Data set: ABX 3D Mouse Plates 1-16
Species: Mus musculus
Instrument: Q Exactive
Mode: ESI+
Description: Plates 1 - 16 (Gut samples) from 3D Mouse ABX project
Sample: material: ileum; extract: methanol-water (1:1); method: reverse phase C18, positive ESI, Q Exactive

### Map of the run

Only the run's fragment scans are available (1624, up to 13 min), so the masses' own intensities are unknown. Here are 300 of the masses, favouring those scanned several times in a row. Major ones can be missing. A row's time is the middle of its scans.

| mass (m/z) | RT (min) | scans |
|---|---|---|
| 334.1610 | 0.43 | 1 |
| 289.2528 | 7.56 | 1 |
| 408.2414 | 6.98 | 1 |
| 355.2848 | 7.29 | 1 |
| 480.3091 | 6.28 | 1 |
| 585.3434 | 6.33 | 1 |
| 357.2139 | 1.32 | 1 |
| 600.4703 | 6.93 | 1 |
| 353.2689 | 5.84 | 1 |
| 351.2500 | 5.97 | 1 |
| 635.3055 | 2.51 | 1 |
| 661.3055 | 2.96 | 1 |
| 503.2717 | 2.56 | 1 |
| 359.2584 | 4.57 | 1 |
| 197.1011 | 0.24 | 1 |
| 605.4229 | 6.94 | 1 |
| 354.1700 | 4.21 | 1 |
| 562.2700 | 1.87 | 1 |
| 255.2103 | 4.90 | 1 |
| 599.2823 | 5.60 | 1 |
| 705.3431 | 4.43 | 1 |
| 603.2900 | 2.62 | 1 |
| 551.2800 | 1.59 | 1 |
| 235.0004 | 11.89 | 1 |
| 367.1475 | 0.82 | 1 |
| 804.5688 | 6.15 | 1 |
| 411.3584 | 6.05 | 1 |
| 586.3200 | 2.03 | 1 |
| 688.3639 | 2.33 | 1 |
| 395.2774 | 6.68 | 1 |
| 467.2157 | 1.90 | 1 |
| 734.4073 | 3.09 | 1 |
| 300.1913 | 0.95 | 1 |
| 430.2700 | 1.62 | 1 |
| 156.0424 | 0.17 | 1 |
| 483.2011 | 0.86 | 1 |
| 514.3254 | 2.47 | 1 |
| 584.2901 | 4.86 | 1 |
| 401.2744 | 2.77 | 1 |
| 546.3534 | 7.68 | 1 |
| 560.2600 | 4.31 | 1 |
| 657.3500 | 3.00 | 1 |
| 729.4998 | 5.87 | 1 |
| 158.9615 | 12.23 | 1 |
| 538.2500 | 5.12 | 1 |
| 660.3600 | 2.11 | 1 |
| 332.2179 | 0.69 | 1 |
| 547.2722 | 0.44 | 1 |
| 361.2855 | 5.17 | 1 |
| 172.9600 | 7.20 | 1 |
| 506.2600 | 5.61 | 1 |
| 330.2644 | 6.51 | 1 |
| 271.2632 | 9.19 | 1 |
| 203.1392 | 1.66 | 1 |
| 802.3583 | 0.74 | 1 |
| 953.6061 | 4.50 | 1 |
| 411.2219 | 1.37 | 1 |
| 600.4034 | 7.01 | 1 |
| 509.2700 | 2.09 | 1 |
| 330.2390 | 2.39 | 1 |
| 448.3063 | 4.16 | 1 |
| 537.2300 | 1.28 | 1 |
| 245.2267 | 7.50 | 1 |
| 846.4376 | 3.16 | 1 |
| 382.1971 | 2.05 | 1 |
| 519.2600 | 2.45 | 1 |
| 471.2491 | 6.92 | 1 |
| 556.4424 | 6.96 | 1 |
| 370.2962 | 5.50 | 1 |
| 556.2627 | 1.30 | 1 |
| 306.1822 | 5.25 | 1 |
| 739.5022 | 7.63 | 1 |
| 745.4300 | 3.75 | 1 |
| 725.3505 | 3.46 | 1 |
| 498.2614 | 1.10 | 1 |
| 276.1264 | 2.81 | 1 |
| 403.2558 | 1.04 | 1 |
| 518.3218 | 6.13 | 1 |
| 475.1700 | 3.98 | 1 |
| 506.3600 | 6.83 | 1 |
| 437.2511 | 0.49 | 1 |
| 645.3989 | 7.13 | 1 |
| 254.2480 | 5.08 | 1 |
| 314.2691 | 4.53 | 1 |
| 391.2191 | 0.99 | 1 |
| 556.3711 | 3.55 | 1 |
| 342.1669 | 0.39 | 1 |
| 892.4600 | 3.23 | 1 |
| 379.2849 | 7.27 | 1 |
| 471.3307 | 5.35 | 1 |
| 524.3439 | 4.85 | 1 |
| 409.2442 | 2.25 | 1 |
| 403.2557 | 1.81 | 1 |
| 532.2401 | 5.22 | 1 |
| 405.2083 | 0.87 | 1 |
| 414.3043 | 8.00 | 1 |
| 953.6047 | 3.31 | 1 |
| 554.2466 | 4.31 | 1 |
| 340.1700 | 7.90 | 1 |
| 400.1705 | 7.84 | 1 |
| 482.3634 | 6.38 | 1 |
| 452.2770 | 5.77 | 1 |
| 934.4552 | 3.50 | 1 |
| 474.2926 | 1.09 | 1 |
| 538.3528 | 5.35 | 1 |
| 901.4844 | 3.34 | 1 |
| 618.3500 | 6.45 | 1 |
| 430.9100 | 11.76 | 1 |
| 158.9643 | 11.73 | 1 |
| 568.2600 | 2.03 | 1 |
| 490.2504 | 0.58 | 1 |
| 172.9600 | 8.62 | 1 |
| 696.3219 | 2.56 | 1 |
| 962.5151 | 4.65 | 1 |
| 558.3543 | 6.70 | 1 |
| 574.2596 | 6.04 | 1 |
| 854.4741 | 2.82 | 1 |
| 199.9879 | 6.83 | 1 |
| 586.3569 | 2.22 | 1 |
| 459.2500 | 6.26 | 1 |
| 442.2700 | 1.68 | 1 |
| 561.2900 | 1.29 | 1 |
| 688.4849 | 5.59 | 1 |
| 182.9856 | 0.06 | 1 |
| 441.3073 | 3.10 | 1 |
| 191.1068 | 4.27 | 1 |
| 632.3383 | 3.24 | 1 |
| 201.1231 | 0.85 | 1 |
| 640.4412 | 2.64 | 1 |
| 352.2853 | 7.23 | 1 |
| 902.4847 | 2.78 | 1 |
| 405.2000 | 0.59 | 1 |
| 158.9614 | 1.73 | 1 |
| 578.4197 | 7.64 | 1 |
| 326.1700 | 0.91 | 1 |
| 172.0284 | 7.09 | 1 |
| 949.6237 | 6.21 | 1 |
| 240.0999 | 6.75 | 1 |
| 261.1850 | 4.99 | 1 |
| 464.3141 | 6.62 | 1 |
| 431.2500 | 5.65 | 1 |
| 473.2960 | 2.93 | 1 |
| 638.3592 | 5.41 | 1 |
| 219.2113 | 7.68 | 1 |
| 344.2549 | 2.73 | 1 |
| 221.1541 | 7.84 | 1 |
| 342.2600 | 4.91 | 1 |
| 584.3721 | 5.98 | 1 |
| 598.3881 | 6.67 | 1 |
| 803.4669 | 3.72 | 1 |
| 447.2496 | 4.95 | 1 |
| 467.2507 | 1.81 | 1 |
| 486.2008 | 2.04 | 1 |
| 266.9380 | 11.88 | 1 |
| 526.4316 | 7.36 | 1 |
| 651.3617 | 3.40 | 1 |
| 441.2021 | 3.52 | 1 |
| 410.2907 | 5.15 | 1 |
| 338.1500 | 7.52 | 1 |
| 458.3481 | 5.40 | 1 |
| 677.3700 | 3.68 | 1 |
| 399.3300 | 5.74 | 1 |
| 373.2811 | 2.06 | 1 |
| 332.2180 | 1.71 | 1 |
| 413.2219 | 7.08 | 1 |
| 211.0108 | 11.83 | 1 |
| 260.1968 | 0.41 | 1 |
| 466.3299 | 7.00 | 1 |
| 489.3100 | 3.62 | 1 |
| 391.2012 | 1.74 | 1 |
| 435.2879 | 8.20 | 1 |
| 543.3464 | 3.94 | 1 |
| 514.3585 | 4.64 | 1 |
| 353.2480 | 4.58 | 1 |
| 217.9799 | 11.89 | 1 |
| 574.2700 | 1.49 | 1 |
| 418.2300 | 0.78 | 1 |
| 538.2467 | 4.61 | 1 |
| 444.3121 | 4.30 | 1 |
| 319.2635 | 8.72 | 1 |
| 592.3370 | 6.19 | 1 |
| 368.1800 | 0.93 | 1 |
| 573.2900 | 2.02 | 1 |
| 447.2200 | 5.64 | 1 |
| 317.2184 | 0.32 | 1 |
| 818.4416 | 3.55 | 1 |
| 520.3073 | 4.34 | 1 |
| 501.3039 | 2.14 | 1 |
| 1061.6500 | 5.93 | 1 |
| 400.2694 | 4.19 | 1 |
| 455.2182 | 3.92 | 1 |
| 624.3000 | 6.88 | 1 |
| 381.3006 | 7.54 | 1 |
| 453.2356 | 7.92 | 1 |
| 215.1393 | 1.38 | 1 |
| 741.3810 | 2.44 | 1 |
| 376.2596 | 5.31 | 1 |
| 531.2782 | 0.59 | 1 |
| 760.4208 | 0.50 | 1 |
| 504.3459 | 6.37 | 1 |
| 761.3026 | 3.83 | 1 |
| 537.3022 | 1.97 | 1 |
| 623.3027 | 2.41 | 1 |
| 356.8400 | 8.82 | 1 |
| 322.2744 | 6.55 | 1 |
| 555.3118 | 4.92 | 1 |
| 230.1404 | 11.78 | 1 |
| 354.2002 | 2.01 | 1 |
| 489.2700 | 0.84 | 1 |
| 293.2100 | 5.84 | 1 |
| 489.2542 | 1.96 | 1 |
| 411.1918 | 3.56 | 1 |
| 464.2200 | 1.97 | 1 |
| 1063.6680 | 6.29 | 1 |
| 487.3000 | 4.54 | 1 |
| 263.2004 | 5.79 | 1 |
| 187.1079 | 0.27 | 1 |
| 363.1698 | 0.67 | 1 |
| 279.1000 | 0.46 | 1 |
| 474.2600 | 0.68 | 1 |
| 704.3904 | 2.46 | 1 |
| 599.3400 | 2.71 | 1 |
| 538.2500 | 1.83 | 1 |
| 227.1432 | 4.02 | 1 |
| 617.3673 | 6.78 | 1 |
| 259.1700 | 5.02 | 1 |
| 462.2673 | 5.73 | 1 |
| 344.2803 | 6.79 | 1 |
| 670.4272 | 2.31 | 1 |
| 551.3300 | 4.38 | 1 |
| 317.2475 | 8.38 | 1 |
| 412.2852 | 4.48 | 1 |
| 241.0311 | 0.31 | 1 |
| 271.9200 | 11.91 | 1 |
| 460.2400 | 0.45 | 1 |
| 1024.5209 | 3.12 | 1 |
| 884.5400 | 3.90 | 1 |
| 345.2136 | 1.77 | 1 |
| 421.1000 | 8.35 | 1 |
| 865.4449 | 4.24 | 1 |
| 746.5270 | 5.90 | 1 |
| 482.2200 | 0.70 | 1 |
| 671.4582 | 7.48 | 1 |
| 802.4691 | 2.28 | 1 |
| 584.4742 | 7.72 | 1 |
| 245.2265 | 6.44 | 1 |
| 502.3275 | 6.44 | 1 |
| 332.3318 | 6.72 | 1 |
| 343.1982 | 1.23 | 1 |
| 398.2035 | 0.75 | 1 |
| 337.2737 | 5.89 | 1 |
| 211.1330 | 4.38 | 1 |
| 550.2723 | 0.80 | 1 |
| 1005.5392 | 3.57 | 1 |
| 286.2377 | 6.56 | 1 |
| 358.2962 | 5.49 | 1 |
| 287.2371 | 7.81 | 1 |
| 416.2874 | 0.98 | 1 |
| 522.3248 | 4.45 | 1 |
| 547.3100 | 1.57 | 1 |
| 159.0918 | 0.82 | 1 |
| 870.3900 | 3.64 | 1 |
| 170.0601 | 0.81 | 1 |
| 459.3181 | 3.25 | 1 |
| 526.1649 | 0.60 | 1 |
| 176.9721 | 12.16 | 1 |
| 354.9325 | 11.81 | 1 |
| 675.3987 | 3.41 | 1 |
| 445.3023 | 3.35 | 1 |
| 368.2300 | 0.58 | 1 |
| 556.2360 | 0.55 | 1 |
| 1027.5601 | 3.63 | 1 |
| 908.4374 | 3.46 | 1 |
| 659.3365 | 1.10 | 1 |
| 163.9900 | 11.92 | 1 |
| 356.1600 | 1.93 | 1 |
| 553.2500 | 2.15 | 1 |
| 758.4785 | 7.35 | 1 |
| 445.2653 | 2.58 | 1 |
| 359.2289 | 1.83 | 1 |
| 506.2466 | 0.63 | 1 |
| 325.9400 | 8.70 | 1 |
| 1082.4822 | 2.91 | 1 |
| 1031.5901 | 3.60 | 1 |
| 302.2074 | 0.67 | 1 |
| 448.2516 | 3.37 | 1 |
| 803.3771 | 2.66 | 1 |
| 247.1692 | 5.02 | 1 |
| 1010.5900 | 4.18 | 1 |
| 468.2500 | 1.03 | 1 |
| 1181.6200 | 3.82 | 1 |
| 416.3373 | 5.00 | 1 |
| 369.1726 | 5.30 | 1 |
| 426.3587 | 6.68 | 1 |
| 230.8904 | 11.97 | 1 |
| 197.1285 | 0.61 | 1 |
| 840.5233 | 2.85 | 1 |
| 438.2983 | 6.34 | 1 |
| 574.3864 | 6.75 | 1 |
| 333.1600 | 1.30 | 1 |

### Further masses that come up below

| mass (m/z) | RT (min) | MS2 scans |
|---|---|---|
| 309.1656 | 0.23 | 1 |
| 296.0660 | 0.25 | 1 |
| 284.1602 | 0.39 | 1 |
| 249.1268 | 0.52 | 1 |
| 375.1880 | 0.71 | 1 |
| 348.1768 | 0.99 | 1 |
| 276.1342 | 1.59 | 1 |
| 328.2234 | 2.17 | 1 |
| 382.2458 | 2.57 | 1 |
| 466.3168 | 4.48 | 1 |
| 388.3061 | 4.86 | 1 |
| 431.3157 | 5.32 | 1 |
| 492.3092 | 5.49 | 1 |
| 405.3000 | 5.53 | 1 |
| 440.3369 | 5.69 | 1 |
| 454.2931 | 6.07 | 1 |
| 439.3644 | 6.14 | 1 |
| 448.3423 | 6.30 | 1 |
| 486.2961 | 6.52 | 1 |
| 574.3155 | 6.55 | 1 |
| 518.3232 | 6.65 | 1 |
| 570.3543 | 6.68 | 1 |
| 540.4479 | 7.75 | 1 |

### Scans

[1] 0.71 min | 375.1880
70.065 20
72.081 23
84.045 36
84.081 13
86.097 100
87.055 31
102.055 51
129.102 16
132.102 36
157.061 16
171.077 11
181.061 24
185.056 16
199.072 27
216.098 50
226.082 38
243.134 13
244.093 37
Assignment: Tentatively Asn-Glu-Ile, CCC(C)C(NC(=O)C(CCC(=O)O)NC(=O)C(N)CC(N)=O)C(=O)O or a related isomer (C15H26N4O7, [M+H]+).
Fragment ions: 244.093 = C9H14N3O5+; 243.134 = C11H19N2O4+; 226.082 = C9H12N3O4+; 216.098 = C8H14N3O4+; 199.072 = C8H11N2O4+; 185.056 = C7H9N2O4+; 181.061 = C8H9N2O3+; 171.077 = C7H11N2O3+; 157.061 = C6H9N2O3+; 132.102 = C6H14NO2+; 129.102 = C6H13N2O+; 102.055 = C4H8NO2+; 87.055 = C3H7N2O+; 86.097 = C5H12N+; 84.081 = C5H10N+; 84.045 = C4H6NO+; 72.081 = C4H10N+; 70.065 = C4H8N+
Candidates for C15H26N4O7 [M+H]+, with the chance of each: Asn-Glu-Ile, CCC(C)C(NC(=O)C(CCC(=O)O)NC(=O)C(N)CC(N)=O)C(=O)O (0.34); Asn-Glu-Leu, CC(C)CC(NC(=O)C(CCC(=O)O)NC(=O)C(N)CC(N)=O)C(=O)O (0.03); not listed (0.63)

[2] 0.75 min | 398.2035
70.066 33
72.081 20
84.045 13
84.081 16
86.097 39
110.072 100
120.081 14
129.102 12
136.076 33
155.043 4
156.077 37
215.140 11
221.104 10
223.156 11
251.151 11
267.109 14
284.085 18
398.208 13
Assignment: Tentatively CC(C)CC(NC(=O)C(CCC(=O)O)NC(=O)C(N)Cc1cnc[nH]1)C(=O)O or a related isomer (C17H27N5O6, [M+H]+).
Fragment ions: 398.208 = C17H28N5O6+ precursor; 267.109 = C11H15N4O4+; 251.151 = C12H19N4O2+; 223.156 = C11H19N4O+; 221.104 = C10H13N4O2+; 215.140 = C10H19N2O3+; 156.077 = C6H10N3O2+; 136.076 = C8H10NO+; 129.102 = C6H13N2O+; 120.081 = C8H10N+; 110.072 = C5H8N3+; 86.097 = C5H12N+; 84.081 = C5H10N+; 84.045 = C4H6NO+; 72.081 = C4H10N+; 70.066 = C4H8N+

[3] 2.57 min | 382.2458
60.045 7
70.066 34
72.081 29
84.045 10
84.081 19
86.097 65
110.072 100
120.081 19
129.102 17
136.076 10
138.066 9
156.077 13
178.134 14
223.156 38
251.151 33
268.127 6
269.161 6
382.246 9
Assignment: Tentatively CCC(C)C(NC(=O)C(Cc1cnc[nH]1)NC(=O)C(N)CC(C)C)C(=O)O or a related isomer (C18H31N5O4, [M+H]+). Class: Polypeptides.
Fragment ions: 382.246 = C18H32N5O4+ precursor; 269.161 = C12H21N4O3+; 251.151 = C12H19N4O2+; 223.156 = C11H19N4O+; 178.134 = C10H16N3+; 156.077 = C6H10N3O2+; 138.066 = C6H8N3O+; 136.076 = C8H10NO+; 129.102 = C6H13N2O+; 120.081 = C8H10N+; 110.072 = C5H8N3+; 86.097 = C5H12N+; 84.081 = C5H10N+; 84.045 = C4H6NO+; 72.081 = C4H10N+; 70.066 = C4H8N+; 60.045 = C2H6NO+

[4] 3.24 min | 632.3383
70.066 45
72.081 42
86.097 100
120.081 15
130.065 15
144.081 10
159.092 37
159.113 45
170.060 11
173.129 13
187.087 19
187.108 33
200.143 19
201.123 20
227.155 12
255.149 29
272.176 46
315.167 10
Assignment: Tentatively CCC(C)C(NC(=O)C(CC(C)C)NC(=O)C(Cc1c[nH]c2ccccc12)NC(=O)C(N)CO)C(=O)NC(CC(N)=O)C(=O)O or a related isomer (C30H45N7O8, [M+H]+).
Fragment ions: 315.167 = C13H23N4O5+; 272.176 = C16H22N3O+; 255.149 = C16H19N2O+; 227.155 = C15H19N2+; 201.123 = C9H17N2O3+; 200.143 = C14H18N+; 187.108 = C8H15N2O3+; 187.087 = C11H11N2O+; 173.129 = C8H17N2O2+; 170.060 = C11H8NO+; 159.113 = C7H15N2O2+; 159.092 = C10H11N2+; 144.081 = C10H10N+; 130.065 = C9H8N+; 120.081 = C8H10N+; 86.097 = C5H12N+; 72.081 = C4H10N+; 70.066 = C4H8N+

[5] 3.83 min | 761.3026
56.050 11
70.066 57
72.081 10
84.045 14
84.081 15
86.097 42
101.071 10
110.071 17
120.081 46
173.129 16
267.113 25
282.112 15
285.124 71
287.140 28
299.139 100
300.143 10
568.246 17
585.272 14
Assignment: Tentatively C=CC1=C(C)C(=CC2=NC(Cc3[nH]c(C=C4NC(=O)C(C)=C4C=C)c(C)c3CCC(=O)OC3OC(C(=O)O)C(O)C(O)C3O)C(CCC(=O)O)=C2C)NC1=O or a related isomer (C39H44N4O12, [M+H]+).
Fragment ions: 585.272 = C33H37N4O6+; 568.246 = C33H34N3O6+; 299.139 = C17H19N2O3+; 287.140 = C16H19N2O3+; 285.124 = C16H17N2O3+; 282.112 = C17H16NO3+; 267.113 = C16H15N2O2+; 173.129 = C8H17N2O2+; 120.081 = C8H10N+; 110.071 = C5H8N3+; 101.071 = C4H9N2O+; 86.097 = C5H12N+; 84.081 = C5H10N+; 84.045 = C4H6NO+; 72.081 = C4H10N+; 70.066 = C4H8N+; 56.050 = C3H6N+
Candidates for C39H44N4O12 [M+H]+, with the chance of each: C=CC1=C(C)C(=CC2=NC(Cc3[nH]c(C=C4NC(=O)C(C)=C4C=C)c(C)c3CCC(=O)OC3OC(C(=O)O)C(O)C(O)C3O)C(CCC(=O)O)=C2C)NC1=O (0.24); Bilirubin glucuronide, C=CC1=C(C)C(=Cc2[nH]c(Cc3[nH]c(C=C4NC(=O)C(C)=C4C=C)c(C)c3CCC(=O)O)c(CCC(=O)OC3OC(C(=O)O)C(O)C(O)C3O)c2C)NC1=O (0.21); C=CC1=C(C)C(=Cc2[nH]c(Cc3[nH]c(C=C4NC(=O)C(C)=C4C=C)c(C)c3CCC(=O)OC3C(O)C(O)OC(C(=O)O)C3O)c(CCC(=O)O)c2C)NC1=O (0.04); C=CC1=C(C)C(=Cc2[nH]c(Cc3[nH]c(C=C4NC(=O)C(C)=C4C=C)c(C)c3CCC(=O)O)c(CCC(=O)OC3C(O)C(O)OC(C(=O)O)C3O)c2C)NC1=O (0.04); not listed (0.47)

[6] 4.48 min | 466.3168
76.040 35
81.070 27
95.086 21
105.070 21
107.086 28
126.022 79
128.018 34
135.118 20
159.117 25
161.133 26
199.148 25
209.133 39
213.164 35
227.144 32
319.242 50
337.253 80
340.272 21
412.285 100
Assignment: [M+H]+ of C26H43NO6: glycocholic acid, CC(CCC(=O)NCC(=O)O)C1CCC2C3C(O)CC4CC(O)CCC4(C)C3CC(O)C12C, or an isomer much like it.
Fragment ions: 412.285 = C26H38NO3+ (3 H2O lost); 337.253 = C24H33O+; 319.242 = C24H31+; 227.144 = C16H19O+; 213.164 = C16H21+; 209.133 = C16H17+; 199.148 = C15H19+; 161.133 = C12H17+; 159.117 = C12H15+; 135.118 = C10H15+; 107.086 = C8H11+; 105.070 = C8H9+; 95.086 = C7H11+; 81.070 = C6H9+; 76.040 = C2H6NO2+
Candidates for C26H43NO6 [M+H]+, with the chance of each: glycocholic acid, CC(CCC(=O)NCC(=O)O)C1CCC2C3C(O)CC4CC(O)CCC4(C)C3CC(O)C12C (0.48); CC(CCC(=O)NCC(=O)O)C1CCC2C3(O)CCC4CC(O)CCC4(C)C3CC(O)C12C (0.08); glycohyocholic acid, CC(CCC(=O)NCC(=O)O)C1CCC2C3C(O)C(O)C4CC(O)CCC4(C)C3CCC12C (0.06); CC(CCC(=O)NCC(=O)O)C1CCC2C3CC(O)C4CC(O)CCC4(C)C3CC(O)C12C (0.04); not listed (0.34)

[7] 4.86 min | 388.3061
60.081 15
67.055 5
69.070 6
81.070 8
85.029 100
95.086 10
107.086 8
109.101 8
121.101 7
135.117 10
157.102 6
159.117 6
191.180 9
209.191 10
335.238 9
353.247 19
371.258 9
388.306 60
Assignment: Lipid: CAR 14:0;O (C21H41NO5, [M+H]+).
Fragment ions: 388.306 = C21H42NO5+ precursor; 209.191 = C14H25O+; 191.180 = C14H23+; 159.117 = C12H15+; 157.102 = C12H13+; 135.117 = C10H15+; 121.101 = C9H13+; 109.101 = C8H13+; 107.086 = C8H11+; 95.086 = C7H11+; 85.029 = C4H5O2+; 81.070 = C6H9+; 69.070 = C5H9+; 67.055 = C5H7+; 60.081 = C3H10N+

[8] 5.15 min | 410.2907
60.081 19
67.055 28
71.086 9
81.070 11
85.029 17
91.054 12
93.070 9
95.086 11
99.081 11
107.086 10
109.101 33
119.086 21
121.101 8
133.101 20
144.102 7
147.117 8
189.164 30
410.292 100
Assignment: [M+H]+ of CAR 16:3;O, C23H39NO5 (rule-based lipid annotation).
Fragment ions: 410.292 = C23H40NO5+ precursor; 189.164 = C14H21+; 147.117 = C11H15+; 144.102 = C7H14NO2+; 133.101 = C10H13+; 121.101 = C9H13+; 119.086 = C9H11+; 109.101 = C8H13+; 107.086 = C8H11+; 99.081 = C6H11O+; 95.086 = C7H11+; 93.070 = C7H9+; 91.054 = C7H7+; 85.029 = C4H5O2+; 81.070 = C6H9+; 71.086 = C5H11+; 67.055 = C5H7+; 60.081 = C3H10N+

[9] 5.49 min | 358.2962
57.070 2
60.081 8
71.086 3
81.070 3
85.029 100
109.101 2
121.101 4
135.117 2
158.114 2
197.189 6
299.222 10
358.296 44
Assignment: Level 3: CAR 13:0 | C20H39NO4 | [M+H]+.
Fragment ions: 358.296 = C20H40NO4+ precursor; 299.222 = C17H31O4+ (C3H9N lost); 197.189 = C13H25O+; 85.029 = C4H5O2+; 60.081 = C3H10N+

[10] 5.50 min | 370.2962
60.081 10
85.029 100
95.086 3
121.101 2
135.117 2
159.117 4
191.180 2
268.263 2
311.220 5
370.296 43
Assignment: [M+H]+ of CAR 14:1, C21H39NO4 (rule-based lipid annotation).
Fragment ions: 370.296 = C21H40NO4+ precursor; 159.117 = C12H15+; 85.029 = C4H5O2+; 60.081 = C3H10N+

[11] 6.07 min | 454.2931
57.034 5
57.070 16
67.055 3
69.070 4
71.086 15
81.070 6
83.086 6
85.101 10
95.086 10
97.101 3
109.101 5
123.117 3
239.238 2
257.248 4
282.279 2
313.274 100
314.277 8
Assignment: [M+H]+ of LPE 16:0, C21H44NO7P (rule-based lipid annotation).
Fragment ions: 313.274 = C19H37O3+; 257.248 = C16H33O2+; 109.101 = C8H13+; 95.086 = C7H11+; 85.101 = C6H13+; 83.086 = C6H11+; 81.070 = C6H9+; 71.086 = C5H11+; 69.070 = C5H9+; 57.070 = C4H9+; 57.034 = C3H5O+

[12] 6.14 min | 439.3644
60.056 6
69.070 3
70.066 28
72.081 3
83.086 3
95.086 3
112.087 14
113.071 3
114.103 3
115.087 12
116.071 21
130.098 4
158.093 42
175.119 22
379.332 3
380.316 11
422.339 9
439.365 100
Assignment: Tentatively the lipid FA 18:1 amide of arginine (C24H46N4O3, [M+H]+).
Fragment ions: 439.365 = C24H47N4O3+ precursor; 422.339 = C24H44N3O3+ (NH3 lost); 380.316 = C23H42NO3+ (CH5N3 lost); 379.332 = C23H43N2O2+ (CH4N2O lost); 175.119 = C6H15N4O2+; 158.093 = C6H12N3O2+; 130.098 = C5H12N3O+; 116.071 = C5H10NO2+; 115.087 = C5H11N2O+; 114.103 = C5H12N3+; 113.071 = C5H9N2O+; 112.087 = C5H10N3+; 95.086 = C7H11+; 83.086 = C6H11+; 72.081 = C4H10N+; 70.066 = C4H8N+; 69.070 = C5H9+

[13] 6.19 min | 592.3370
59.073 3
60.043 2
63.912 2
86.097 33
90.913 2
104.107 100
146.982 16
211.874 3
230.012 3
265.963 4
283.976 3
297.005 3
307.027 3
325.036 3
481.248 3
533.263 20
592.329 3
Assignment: Probably LPC 22:5, C30H52NO7P, as [M+Na]+.
Fragment ions: 533.263 = C27H43NaO7P+ (C3H9N lost); 146.982 = C2H5NaO4P+; 104.107 = C5H14NO+; 86.097 = C5H12N+

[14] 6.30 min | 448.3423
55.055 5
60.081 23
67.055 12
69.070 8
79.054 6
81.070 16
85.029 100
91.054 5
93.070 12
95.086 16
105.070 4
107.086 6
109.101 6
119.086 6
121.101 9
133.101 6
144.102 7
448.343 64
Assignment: [M+H]+ of CAR 20:4, C27H45NO4; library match, given at the level the spectrum supports.
Fragment ions: 448.343 = C27H46NO4+ precursor; 144.102 = C7H14NO2+; 133.101 = C10H13+; 121.101 = C9H13+; 119.086 = C9H11+; 109.101 = C8H13+; 107.086 = C8H11+; 105.070 = C8H9+; 95.086 = C7H11+; 93.070 = C7H9+; 91.054 = C7H7+; 85.029 = C4H5O2+; 81.070 = C6H9+; 79.054 = C6H7+; 69.070 = C5H9+; 67.055 = C5H7+; 60.081 = C3H10N+; 55.055 = C4H7+

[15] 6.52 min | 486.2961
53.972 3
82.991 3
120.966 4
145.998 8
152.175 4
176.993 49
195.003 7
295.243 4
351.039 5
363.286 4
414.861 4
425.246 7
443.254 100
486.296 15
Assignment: Probably LPE O-18:2, C23H46NO6P, as [M+Na]+.
Fragment ions: 486.296 = C23H46NNaO6P+ precursor; 443.254 = C21H41NaO6P+ (C2H5N lost); 195.003 = C3H9NaO6P+; 176.993 = C3H7NaO5P+; 145.998 = C2H6NNaO3P+

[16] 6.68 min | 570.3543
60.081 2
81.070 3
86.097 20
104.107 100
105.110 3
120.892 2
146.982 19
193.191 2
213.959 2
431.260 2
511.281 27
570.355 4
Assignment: Tentatively the lipid LPC 20:2 (C28H54NO7P, [M+Na]+).
Fragment ions: 570.355 = C28H54NNaO7P+ precursor; 511.281 = C25H45NaO7P+ (C3H9N lost); 146.982 = C2H5NaO4P+; 104.107 = C5H14NO+; 86.097 = C5H12N+

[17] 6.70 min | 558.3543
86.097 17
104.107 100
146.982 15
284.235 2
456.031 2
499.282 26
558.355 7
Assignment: Tentatively the lipid LPC 19:1 (C27H54NO7P, [M+Na]+).
Fragment ions: 558.355 = C27H54NNaO7P+ precursor; 499.282 = C24H45NaO7P+ (C3H9N lost); 146.982 = C2H5NaO4P+; 104.107 = C5H14NO+; 86.097 = C5H12N+

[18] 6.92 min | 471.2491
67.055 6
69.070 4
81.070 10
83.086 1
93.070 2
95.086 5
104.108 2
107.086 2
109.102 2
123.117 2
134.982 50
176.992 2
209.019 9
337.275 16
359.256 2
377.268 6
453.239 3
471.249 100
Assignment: Tentatively CCCCCC=CCC=CCCCCCCCC(=O)OCC(O)COP(=O)(O)OC or a related isomer (C22H41O7P, [M+Na]+).
Fragment ions: 471.249 = C22H41NaO7P+ precursor; 453.239 = C22H39NaO6P+ (H2O lost); 377.268 = C21H38NaO4+ (CH3O3P lost); 337.275 = C21H37O3+; 209.019 = C4H11NaO6P+; 176.992 = C3H7NaO5P+; 134.982 = CH5NaO4P+; 123.117 = C9H15+; 95.086 = C7H11+; 93.070 = C7H9+; 81.070 = C6H9+; 69.070 = C5H9+; 67.055 = C5H7+

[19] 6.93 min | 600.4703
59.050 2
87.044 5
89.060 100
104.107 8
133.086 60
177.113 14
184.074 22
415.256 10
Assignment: Likely Polidocanol, CCCCCCCCCCCCOCCOCCOCCOCCOCCOCCOCCOCCOCCO or a close isomer (C30H62O10, [M+NH4]+). Class: Organooxygen compounds.
Fragment ions: 415.256 = C18H39O10+; 177.113 = C8H17O4+; 133.086 = C6H13O3+; 89.060 = C4H9O2+; 87.044 = C4H7O2+

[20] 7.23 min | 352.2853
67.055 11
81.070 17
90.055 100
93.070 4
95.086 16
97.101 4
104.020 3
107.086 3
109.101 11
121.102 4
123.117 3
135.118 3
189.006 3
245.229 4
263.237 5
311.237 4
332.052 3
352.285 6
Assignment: Level 3: C21H37NO3 | [M+H]+ | FA 18:2 amide of alanine or isomer.
Fragment ions: 352.285 = C21H38NO3+ precursor; 263.237 = C18H31O+ (C3H7NO2 lost); 135.118 = C10H15+; 123.117 = C9H15+; 121.102 = C9H13+; 109.101 = C8H13+; 107.086 = C8H11+; 97.101 = C7H13+; 95.086 = C7H11+; 93.070 = C7H9+; 90.055 = C3H8NO2+; 81.070 = C6H9+; 67.055 = C5H7+

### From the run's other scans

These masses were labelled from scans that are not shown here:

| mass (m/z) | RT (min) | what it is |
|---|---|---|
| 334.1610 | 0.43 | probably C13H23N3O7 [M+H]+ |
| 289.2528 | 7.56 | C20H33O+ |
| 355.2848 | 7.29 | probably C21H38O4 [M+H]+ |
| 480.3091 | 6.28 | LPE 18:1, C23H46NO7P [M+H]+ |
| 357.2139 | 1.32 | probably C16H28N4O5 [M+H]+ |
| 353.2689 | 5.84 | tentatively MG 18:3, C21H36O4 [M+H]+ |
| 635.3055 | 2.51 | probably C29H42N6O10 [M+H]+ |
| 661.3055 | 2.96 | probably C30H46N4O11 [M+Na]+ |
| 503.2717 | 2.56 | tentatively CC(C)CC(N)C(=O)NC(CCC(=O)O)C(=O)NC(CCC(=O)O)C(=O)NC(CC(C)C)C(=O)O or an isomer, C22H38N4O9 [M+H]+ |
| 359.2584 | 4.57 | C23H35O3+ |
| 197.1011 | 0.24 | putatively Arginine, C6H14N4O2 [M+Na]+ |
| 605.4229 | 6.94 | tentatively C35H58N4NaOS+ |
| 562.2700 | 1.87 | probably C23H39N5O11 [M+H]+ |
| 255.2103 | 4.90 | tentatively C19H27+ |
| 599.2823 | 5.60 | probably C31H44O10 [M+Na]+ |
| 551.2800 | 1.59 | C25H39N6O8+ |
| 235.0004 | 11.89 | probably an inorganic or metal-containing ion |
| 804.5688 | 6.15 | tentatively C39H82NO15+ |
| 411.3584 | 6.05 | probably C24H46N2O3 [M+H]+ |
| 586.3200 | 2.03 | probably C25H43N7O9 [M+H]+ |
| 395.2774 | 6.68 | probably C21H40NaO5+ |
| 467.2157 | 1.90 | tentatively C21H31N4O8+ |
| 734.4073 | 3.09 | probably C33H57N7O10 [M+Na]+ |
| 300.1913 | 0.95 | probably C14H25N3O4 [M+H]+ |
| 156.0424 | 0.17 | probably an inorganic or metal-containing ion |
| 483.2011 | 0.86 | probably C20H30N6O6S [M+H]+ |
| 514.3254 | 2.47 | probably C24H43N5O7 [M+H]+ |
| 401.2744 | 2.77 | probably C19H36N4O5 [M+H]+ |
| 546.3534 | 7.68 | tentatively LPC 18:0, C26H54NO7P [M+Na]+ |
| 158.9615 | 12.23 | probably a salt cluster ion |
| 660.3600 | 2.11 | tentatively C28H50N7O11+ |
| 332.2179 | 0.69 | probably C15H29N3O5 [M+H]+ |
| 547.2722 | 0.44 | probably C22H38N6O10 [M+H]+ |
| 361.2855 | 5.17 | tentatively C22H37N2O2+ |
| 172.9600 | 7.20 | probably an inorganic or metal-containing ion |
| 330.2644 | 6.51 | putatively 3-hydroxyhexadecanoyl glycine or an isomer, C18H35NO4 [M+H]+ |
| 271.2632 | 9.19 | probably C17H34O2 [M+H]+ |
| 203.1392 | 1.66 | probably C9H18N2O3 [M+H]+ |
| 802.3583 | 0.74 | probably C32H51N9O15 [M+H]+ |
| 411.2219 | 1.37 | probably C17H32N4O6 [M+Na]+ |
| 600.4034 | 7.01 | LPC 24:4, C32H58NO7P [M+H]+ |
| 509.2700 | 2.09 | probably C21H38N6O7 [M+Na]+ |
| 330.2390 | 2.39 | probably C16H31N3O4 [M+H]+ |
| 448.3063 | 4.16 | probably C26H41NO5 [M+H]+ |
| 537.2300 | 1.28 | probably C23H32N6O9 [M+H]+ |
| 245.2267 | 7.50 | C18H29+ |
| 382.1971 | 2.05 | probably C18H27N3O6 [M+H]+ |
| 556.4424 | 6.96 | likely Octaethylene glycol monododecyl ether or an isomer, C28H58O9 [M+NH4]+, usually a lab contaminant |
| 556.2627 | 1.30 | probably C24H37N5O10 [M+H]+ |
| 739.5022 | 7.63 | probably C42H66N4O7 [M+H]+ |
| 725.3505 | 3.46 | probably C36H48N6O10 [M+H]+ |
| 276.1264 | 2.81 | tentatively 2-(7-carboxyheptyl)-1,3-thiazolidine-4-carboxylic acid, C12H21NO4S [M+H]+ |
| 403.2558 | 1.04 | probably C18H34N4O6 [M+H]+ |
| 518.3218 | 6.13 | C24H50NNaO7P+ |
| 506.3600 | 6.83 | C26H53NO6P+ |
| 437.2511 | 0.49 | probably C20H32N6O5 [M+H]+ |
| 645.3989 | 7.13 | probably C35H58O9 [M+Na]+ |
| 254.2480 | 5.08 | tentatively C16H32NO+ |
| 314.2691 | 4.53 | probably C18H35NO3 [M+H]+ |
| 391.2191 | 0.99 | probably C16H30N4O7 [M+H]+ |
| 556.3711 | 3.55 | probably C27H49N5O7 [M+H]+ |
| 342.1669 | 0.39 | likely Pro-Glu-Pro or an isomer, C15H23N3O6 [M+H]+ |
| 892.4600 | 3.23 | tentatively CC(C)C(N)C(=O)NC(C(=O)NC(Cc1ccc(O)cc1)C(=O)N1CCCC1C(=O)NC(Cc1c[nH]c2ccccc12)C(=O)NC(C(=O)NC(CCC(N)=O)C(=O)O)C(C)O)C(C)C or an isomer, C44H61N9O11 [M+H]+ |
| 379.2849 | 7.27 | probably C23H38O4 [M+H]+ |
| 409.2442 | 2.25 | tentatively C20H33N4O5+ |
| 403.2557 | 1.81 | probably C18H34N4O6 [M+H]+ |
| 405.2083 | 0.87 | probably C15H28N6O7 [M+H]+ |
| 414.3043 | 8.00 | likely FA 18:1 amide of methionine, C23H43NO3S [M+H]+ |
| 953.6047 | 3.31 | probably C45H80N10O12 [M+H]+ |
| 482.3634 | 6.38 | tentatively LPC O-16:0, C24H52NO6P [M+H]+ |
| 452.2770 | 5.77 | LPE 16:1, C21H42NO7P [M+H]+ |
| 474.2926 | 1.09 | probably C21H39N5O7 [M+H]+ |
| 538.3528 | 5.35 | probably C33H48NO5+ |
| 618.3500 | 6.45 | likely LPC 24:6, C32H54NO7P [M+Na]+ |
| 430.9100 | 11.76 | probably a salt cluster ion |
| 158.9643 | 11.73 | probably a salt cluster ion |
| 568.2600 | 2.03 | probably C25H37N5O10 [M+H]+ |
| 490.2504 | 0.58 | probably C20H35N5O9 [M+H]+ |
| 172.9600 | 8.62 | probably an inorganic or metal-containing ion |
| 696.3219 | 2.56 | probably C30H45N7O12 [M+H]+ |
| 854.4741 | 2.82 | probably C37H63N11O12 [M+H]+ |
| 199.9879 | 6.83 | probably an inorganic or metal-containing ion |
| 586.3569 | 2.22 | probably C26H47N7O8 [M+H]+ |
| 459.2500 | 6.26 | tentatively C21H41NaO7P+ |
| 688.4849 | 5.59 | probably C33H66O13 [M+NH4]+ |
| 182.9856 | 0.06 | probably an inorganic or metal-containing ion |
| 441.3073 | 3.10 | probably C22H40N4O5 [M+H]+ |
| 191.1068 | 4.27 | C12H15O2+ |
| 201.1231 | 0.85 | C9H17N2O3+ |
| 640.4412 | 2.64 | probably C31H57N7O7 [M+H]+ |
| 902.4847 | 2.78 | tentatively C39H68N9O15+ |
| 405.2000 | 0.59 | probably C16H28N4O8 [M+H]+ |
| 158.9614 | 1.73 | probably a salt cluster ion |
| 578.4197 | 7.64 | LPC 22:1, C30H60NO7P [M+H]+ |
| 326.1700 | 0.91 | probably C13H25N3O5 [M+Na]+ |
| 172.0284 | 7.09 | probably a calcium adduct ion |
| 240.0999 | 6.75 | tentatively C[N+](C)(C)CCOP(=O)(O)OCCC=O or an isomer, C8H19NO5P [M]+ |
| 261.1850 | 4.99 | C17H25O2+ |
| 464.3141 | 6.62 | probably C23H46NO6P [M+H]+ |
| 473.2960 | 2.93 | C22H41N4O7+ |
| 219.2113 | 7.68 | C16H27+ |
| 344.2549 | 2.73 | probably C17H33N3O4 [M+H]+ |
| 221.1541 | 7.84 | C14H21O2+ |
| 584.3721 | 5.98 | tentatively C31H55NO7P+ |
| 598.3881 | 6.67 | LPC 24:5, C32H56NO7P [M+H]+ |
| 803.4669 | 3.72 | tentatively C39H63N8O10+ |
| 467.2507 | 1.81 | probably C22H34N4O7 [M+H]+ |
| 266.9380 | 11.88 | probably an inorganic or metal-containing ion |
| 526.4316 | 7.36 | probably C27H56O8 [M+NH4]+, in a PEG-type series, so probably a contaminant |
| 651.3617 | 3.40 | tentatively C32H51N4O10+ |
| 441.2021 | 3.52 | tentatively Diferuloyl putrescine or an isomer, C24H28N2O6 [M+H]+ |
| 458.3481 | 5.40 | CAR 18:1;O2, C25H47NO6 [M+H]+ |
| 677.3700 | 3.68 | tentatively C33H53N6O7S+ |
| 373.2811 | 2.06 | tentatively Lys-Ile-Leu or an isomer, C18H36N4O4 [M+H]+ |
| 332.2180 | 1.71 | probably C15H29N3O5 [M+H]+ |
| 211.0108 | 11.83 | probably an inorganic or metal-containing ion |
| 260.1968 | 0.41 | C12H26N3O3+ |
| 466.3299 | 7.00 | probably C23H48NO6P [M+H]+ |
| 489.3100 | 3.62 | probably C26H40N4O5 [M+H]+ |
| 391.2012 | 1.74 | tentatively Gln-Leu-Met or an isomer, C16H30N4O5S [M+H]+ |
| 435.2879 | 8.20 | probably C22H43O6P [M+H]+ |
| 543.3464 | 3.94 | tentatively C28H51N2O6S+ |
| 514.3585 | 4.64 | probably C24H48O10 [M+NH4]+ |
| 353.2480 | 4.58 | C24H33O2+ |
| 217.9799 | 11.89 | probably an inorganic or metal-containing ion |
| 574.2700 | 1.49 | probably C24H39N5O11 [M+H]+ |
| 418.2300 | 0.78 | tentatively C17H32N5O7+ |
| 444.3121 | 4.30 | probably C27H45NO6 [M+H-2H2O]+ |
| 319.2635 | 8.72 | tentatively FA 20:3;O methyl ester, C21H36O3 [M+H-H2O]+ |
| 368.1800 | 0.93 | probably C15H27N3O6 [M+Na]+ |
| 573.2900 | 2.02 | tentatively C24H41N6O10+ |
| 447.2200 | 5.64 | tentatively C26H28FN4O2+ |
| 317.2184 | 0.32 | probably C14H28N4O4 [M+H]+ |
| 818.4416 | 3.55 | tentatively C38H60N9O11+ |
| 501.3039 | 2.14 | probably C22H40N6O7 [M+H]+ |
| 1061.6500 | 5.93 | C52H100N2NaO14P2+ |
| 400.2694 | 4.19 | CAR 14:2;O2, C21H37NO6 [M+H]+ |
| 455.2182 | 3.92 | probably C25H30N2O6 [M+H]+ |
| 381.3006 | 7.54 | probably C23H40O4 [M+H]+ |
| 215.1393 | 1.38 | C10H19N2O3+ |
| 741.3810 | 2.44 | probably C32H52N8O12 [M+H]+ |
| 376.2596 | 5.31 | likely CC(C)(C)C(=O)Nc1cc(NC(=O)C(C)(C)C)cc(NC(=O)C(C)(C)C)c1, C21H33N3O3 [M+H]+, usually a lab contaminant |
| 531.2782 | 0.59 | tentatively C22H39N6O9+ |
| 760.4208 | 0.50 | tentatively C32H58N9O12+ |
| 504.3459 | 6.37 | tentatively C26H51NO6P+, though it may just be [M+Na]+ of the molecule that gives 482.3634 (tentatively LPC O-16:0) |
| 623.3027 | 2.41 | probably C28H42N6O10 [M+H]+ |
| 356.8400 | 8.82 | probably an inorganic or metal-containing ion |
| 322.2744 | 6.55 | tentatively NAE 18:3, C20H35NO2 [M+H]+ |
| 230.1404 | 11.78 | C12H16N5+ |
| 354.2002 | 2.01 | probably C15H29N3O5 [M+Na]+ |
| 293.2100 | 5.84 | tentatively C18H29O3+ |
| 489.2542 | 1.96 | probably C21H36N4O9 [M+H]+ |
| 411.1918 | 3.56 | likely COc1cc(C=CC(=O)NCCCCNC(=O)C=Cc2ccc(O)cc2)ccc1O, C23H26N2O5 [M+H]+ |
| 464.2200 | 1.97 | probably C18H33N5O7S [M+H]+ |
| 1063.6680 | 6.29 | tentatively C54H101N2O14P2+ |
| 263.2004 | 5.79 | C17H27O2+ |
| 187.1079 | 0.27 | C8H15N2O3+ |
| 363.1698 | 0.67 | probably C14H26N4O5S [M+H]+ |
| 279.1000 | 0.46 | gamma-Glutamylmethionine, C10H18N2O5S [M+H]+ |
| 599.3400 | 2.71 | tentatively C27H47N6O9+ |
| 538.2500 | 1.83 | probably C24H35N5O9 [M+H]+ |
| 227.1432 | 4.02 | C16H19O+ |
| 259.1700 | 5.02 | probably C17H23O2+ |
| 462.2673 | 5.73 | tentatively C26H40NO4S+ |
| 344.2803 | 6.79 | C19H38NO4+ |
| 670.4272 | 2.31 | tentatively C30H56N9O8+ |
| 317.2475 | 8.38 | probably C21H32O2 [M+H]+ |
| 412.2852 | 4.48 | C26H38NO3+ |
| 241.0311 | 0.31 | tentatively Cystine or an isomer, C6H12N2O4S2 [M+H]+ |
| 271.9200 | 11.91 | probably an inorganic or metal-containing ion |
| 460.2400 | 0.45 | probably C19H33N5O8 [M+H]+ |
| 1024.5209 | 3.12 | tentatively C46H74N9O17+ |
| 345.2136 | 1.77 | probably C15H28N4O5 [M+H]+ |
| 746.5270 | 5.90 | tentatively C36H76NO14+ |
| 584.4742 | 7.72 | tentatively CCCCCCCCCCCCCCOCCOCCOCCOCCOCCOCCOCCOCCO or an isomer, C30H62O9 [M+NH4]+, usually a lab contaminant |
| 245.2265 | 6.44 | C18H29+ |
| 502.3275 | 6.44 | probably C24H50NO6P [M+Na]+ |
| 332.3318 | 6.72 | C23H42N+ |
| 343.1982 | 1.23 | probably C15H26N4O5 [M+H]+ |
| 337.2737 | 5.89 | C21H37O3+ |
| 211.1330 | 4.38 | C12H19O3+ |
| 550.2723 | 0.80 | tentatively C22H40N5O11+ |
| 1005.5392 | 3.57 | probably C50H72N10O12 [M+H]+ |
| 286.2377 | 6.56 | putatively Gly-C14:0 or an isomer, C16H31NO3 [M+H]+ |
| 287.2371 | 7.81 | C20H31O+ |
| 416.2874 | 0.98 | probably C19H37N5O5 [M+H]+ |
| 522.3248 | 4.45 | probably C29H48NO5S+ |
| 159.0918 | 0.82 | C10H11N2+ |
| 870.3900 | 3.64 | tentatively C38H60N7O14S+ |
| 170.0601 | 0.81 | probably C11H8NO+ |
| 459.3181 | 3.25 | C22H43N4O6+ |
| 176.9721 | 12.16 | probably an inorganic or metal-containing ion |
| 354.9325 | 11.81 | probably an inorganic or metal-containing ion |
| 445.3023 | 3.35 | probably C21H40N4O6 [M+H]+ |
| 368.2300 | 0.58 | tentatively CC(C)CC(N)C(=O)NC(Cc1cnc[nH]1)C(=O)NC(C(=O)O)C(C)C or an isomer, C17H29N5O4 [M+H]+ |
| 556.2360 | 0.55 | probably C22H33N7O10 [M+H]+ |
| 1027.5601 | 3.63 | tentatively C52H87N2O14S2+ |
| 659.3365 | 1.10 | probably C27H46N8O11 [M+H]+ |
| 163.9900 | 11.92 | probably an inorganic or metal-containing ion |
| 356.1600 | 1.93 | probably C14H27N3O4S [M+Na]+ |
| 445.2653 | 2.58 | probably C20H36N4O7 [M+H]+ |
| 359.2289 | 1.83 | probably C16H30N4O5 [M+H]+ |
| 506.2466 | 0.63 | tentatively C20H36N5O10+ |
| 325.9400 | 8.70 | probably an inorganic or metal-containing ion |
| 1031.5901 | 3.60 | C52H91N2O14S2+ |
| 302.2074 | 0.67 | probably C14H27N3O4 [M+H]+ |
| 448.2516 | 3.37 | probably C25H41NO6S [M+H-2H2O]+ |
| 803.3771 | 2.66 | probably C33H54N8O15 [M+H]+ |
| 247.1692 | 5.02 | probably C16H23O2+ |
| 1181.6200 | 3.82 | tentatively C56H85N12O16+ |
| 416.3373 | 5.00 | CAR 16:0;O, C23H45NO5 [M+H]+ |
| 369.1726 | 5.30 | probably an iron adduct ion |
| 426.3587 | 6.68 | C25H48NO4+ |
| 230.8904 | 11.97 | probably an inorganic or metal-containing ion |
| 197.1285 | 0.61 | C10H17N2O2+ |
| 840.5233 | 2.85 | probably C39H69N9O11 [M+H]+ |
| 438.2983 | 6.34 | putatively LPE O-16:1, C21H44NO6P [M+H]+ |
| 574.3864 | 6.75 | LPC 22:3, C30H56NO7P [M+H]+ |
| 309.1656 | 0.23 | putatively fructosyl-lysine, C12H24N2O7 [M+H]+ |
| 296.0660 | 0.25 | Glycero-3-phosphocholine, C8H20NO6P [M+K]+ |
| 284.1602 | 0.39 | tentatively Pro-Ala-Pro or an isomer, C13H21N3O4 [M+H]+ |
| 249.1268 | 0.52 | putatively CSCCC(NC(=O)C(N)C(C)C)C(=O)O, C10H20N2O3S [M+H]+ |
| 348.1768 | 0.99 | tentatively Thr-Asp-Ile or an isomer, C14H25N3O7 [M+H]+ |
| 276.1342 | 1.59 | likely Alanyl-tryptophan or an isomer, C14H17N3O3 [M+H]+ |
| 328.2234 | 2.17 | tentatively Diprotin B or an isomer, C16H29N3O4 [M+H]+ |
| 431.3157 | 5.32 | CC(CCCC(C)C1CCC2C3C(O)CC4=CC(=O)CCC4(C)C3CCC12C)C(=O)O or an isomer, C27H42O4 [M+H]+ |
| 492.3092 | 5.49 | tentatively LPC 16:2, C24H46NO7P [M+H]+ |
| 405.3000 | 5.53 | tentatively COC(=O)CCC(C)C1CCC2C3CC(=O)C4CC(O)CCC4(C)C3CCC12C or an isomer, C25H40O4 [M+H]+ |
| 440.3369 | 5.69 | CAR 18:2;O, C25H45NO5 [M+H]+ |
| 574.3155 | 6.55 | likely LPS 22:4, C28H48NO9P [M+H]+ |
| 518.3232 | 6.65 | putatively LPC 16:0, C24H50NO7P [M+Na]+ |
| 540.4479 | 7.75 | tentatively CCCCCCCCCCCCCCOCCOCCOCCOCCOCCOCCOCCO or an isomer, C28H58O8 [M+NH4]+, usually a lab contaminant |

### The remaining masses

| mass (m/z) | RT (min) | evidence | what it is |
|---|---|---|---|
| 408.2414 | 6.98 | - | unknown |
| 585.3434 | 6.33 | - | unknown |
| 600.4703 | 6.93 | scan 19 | likely Polidocanol or an isomer, C30H62O10 [M+NH4]+, usually a lab contaminant |
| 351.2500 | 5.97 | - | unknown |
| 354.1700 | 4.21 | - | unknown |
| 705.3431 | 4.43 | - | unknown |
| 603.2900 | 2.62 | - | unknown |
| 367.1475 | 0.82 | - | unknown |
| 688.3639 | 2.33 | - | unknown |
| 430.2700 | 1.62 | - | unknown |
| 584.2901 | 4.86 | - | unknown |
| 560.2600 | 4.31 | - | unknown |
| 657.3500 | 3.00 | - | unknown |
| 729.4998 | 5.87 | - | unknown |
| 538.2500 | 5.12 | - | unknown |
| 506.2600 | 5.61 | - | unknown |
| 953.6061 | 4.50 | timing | probably [2M+Na]+ of the molecule that gives 466.3168 (glycocholic acid or an isomer) |
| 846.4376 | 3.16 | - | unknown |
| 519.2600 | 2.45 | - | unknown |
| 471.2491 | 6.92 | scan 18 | tentatively CCCCCC=CCC=CCCCCCCCC(=O)OCC(O)COP(=O)(O)OC or an isomer, C22H41O7P [M+Na]+ |
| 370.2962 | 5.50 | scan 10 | CAR 14:1, C21H39NO4 [M+H]+ |
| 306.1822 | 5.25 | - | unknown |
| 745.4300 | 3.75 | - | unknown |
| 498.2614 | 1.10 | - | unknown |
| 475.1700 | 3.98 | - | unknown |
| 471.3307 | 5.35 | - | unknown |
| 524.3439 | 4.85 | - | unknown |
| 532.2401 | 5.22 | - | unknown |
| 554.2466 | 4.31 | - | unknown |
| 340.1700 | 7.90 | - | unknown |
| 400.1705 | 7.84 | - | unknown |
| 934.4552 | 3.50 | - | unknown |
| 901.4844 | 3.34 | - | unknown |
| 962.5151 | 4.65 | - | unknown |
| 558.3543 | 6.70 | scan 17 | tentatively LPC 19:1, C27H54NO7P [M+Na]+ |
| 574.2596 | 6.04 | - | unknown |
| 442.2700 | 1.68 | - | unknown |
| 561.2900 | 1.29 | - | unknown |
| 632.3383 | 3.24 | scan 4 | tentatively CCC(C)C(NC(=O)C(CC(C)C)NC(=O)C(Cc1c[nH]c2ccccc12)NC(=O)C(N)CO)C(=O)NC(CC(N)=O)C(=O)O or an isomer, C30H45N7O8 [M+H]+ |
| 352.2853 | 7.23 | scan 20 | tentatively FA 18:2 amide of alanine or an isomer, C21H37NO3 [M+H]+ |
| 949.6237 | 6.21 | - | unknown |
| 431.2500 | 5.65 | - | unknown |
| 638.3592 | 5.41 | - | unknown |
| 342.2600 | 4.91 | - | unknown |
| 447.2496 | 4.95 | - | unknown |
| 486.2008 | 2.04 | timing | probably [M+Na]+ of the molecule that gives 464.2200 (C18H33N5O7S) |
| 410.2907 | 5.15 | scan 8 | CAR 16:3;O, C23H39NO5 [M+H]+ |
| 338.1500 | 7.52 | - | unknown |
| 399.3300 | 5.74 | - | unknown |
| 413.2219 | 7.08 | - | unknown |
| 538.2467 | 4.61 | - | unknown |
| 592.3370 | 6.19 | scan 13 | likely LPC 22:5, C30H52NO7P [M+Na]+ |
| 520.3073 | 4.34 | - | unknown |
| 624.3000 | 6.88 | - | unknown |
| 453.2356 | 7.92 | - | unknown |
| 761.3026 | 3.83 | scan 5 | tentatively C=CC1=C(C)C(=CC2=NC(Cc3[nH]c(C=C4NC(=O)C(C)=C4C=C)c(C)c3CCC(=O)OC3OC(C(=O)O)C(O)C(O)C3O)C(CCC(=O)O)=C2C)NC1=O or an isomer, C39H44N4O12 [M+H]+ |
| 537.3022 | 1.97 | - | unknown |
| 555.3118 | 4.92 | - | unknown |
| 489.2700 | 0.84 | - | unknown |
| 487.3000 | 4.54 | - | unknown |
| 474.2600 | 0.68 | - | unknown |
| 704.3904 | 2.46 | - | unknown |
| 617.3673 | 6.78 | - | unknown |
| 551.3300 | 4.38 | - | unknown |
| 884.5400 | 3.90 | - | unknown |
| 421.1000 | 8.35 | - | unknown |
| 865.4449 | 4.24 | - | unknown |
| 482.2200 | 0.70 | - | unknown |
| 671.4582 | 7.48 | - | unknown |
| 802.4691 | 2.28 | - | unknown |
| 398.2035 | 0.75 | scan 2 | tentatively CC(C)CC(NC(=O)C(CCC(=O)O)NC(=O)C(N)Cc1cnc[nH]1)C(=O)O or an isomer, C17H27N5O6 [M+H]+ |
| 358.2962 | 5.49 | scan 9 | CAR 13:0, C20H39NO4 [M+H]+ |
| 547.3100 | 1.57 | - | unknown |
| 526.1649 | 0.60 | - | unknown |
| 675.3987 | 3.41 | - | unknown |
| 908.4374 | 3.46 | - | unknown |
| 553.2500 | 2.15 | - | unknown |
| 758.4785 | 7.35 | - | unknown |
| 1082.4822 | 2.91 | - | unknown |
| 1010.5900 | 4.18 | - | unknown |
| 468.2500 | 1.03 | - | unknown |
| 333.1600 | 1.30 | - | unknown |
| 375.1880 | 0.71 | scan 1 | tentatively Asn-Glu-Ile or an isomer, C15H26N4O7 [M+H]+ |
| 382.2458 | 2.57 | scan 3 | tentatively CCC(C)C(NC(=O)C(Cc1cnc[nH]1)NC(=O)C(N)CC(C)C)C(=O)O or an isomer, C18H31N5O4 [M+H]+ |
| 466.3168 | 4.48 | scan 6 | glycocholic acid or an isomer, C26H43NO6 [M+H]+ |
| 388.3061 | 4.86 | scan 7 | CAR 14:0;O, C21H41NO5 [M+H]+ |
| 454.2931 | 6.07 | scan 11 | LPE 16:0, C21H44NO7P [M+H]+ |
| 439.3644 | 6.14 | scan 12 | tentatively FA 18:1 amide of arginine, C24H46N4O3 [M+H]+ |
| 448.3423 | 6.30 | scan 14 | putatively CAR 20:4, C27H45NO4 [M+H]+ |
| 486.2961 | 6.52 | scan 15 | likely LPE O-18:2, C23H46NO6P [M+Na]+ |
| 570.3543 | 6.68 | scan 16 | tentatively LPC 20:2, C28H54NO7P [M+Na]+ |

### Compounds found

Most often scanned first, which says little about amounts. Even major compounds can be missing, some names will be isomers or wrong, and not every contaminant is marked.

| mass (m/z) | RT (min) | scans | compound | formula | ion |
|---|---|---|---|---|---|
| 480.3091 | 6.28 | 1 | LPE 18:1 | C23H46NO7P | [M+H]+ |
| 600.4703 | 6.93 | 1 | likely Polidocanol or an isomer, usually a lab contaminant | C30H62O10 | [M+NH4]+ |
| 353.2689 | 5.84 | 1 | tentatively MG 18:3 | C21H36O4 | [M+H]+ |
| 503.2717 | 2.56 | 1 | tentatively CC(C)CC(N)C(=O)NC(CCC(=O)O)C(=O)NC(CCC(=O)O)C(=O)NC(CC(C)C)C(=O)O or an isomer | C22H38N4O9 | [M+H]+ |
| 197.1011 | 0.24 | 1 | putatively Arginine | C6H14N4O2 | [M+Na]+ |
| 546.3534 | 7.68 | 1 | tentatively LPC 18:0 | C26H54NO7P | [M+Na]+ |
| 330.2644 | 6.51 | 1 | putatively 3-hydroxyhexadecanoyl glycine or an isomer | C18H35NO4 | [M+H]+ |
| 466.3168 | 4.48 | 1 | glycocholic acid or an isomer | C26H43NO6 | [M+H]+ |
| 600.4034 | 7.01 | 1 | LPC 24:4 | C32H58NO7P | [M+H]+ |
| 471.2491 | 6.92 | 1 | tentatively CCCCCC=CCC=CCCCCCCCC(=O)OCC(O)COP(=O)(O)OC or an isomer | C22H41O7P | [M+Na]+ |
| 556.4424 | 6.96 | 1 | likely Octaethylene glycol monododecyl ether or an isomer, usually a lab contaminant | C28H58O9 | [M+NH4]+ |
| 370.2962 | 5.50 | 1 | CAR 14:1 | C21H39NO4 | [M+H]+ |
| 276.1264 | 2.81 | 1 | tentatively 2-(7-carboxyheptyl)-1,3-thiazolidine-4-carboxylic acid | C12H21NO4S | [M+H]+ |
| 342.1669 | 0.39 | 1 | likely Pro-Glu-Pro or an isomer | C15H23N3O6 | [M+H]+ |
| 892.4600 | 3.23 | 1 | tentatively CC(C)C(N)C(=O)NC(C(=O)NC(Cc1ccc(O)cc1)C(=O)N1CCCC1C(=O)NC(Cc1c[nH]c2ccccc12)C(=O)NC(C(=O)NC(CCC(N)=O)C(=O)O)C(C)O)C(C)C or an isomer | C44H61N9O11 | [M+H]+ |
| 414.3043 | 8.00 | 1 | likely FA 18:1 amide of methionine | C23H43NO3S | [M+H]+ |
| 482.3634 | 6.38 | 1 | tentatively LPC O-16:0 | C24H52NO6P | [M+H]+ |
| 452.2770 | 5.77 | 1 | LPE 16:1 | C21H42NO7P | [M+H]+ |
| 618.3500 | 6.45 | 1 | likely LPC 24:6 | C32H54NO7P | [M+Na]+ |
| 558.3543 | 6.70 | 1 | tentatively LPC 19:1 | C27H54NO7P | [M+Na]+ |
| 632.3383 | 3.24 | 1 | tentatively CCC(C)C(NC(=O)C(CC(C)C)NC(=O)C(Cc1c[nH]c2ccccc12)NC(=O)C(N)CO)C(=O)NC(CC(N)=O)C(=O)O or an isomer | C30H45N7O8 | [M+H]+ |
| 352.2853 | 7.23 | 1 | tentatively FA 18:2 amide of alanine or an isomer | C21H37NO3 | [M+H]+ |
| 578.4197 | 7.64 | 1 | LPC 22:1 | C30H60NO7P | [M+H]+ |
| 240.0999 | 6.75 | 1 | tentatively C[N+](C)(C)CCOP(=O)(O)OCCC=O or an isomer | C8H19NO5P | [M]+ |
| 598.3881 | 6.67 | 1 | LPC 24:5 | C32H56NO7P | [M+H]+ |
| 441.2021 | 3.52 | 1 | tentatively Diferuloyl putrescine or an isomer | C24H28N2O6 | [M+H]+ |
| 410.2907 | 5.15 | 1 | CAR 16:3;O | C23H39NO5 | [M+H]+ |
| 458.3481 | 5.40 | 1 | CAR 18:1;O2 | C25H47NO6 | [M+H]+ |
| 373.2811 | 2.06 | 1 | tentatively Lys-Ile-Leu or an isomer | C18H36N4O4 | [M+H]+ |
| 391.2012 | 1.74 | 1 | tentatively Gln-Leu-Met or an isomer | C16H30N4O5S | [M+H]+ |
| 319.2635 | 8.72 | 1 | tentatively FA 20:3;O methyl ester | C21H36O3 | [M+H-H2O]+ |
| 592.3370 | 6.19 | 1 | likely LPC 22:5 | C30H52NO7P | [M+Na]+ |
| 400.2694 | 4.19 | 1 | CAR 14:2;O2 | C21H37NO6 | [M+H]+ |
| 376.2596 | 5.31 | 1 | likely CC(C)(C)C(=O)Nc1cc(NC(=O)C(C)(C)C)cc(NC(=O)C(C)(C)C)c1, usually a lab contaminant | C21H33N3O3 | [M+H]+ |
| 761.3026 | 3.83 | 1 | tentatively C=CC1=C(C)C(=CC2=NC(Cc3[nH]c(C=C4NC(=O)C(C)=C4C=C)c(C)c3CCC(=O)OC3OC(C(=O)O)C(O)C(O)C3O)C(CCC(=O)O)=C2C)NC1=O or an isomer | C39H44N4O12 | [M+H]+ |
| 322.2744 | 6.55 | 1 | tentatively NAE 18:3 | C20H35NO2 | [M+H]+ |
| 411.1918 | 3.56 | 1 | likely COc1cc(C=CC(=O)NCCCCNC(=O)C=Cc2ccc(O)cc2)ccc1O | C23H26N2O5 | [M+H]+ |
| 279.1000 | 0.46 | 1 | gamma-Glutamylmethionine | C10H18N2O5S | [M+H]+ |
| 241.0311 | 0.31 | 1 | tentatively Cystine or an isomer | C6H12N2O4S2 | [M+H]+ |
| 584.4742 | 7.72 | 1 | tentatively CCCCCCCCCCCCCCOCCOCCOCCOCCOCCOCCOCCOCCO or an isomer, usually a lab contaminant | C30H62O9 | [M+NH4]+ |
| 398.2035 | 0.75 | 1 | tentatively CC(C)CC(NC(=O)C(CCC(=O)O)NC(=O)C(N)Cc1cnc[nH]1)C(=O)O or an isomer | C17H27N5O6 | [M+H]+ |
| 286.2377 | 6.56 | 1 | putatively Gly-C14:0 or an isomer | C16H31NO3 | [M+H]+ |
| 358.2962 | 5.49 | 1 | CAR 13:0 | C20H39NO4 | [M+H]+ |
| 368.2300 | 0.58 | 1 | tentatively CC(C)CC(N)C(=O)NC(Cc1cnc[nH]1)C(=O)NC(C(=O)O)C(C)C or an isomer | C17H29N5O4 | [M+H]+ |
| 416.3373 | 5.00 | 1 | CAR 16:0;O | C23H45NO5 | [M+H]+ |
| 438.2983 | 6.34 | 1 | putatively LPE O-16:1 | C21H44NO6P | [M+H]+ |
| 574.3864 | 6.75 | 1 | LPC 22:3 | C30H56NO7P | [M+H]+ |
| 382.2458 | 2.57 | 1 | tentatively CCC(C)C(NC(=O)C(Cc1cnc[nH]1)NC(=O)C(N)CC(C)C)C(=O)O or an isomer | C18H31N5O4 | [M+H]+ |
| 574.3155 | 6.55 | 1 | likely LPS 22:4 | C28H48NO9P | [M+H]+ |
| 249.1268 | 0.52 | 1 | putatively CSCCC(NC(=O)C(N)C(C)C)C(=O)O | C10H20N2O3S | [M+H]+ |
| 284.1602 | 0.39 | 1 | tentatively Pro-Ala-Pro or an isomer | C13H21N3O4 | [M+H]+ |
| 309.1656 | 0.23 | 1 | putatively fructosyl-lysine | C12H24N2O7 | [M+H]+ |
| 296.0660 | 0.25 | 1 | Glycero-3-phosphocholine | C8H20NO6P | [M+K]+ |
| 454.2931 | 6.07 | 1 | LPE 16:0 | C21H44NO7P | [M+H]+ |
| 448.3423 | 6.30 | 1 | putatively CAR 20:4 | C27H45NO4 | [M+H]+ |
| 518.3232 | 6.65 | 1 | putatively LPC 16:0 | C24H50NO7P | [M+Na]+ |
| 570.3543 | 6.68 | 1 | tentatively LPC 20:2 | C28H54NO7P | [M+Na]+ |
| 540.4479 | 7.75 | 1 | tentatively CCCCCCCCCCCCCCOCCOCCOCCOCCOCCOCCOCCO or an isomer, usually a lab contaminant | C28H58O8 | [M+NH4]+ |
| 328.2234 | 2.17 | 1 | tentatively Diprotin B or an isomer | C16H29N3O4 | [M+H]+ |
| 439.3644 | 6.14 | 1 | tentatively FA 18:1 amide of arginine | C24H46N4O3 | [M+H]+ |
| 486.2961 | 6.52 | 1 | likely LPE O-18:2 | C23H46NO6P | [M+Na]+ |
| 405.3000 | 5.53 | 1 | tentatively COC(=O)CCC(C)C1CCC2C3CC(=O)C4CC(O)CCC4(C)C3CCC12C or an isomer | C25H40O4 | [M+H]+ |
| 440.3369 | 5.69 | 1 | CAR 18:2;O | C25H45NO5 | [M+H]+ |
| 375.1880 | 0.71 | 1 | tentatively Asn-Glu-Ile or an isomer | C15H26N4O7 | [M+H]+ |
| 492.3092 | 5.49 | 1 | tentatively LPC 16:2 | C24H46NO7P | [M+H]+ |
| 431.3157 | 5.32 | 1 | CC(CCCC(C)C1CCC2C3C(O)CC4=CC(=O)CCC4(C)C3CCC12C)C(=O)O or an isomer | C27H42O4 | [M+H]+ |
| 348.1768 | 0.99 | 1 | tentatively Thr-Asp-Ile or an isomer | C14H25N3O7 | [M+H]+ |
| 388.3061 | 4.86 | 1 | CAR 14:0;O | C21H41NO5 | [M+H]+ |
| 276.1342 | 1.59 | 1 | likely Alanyl-tryptophan or an isomer | C14H17N3O3 | [M+H]+ |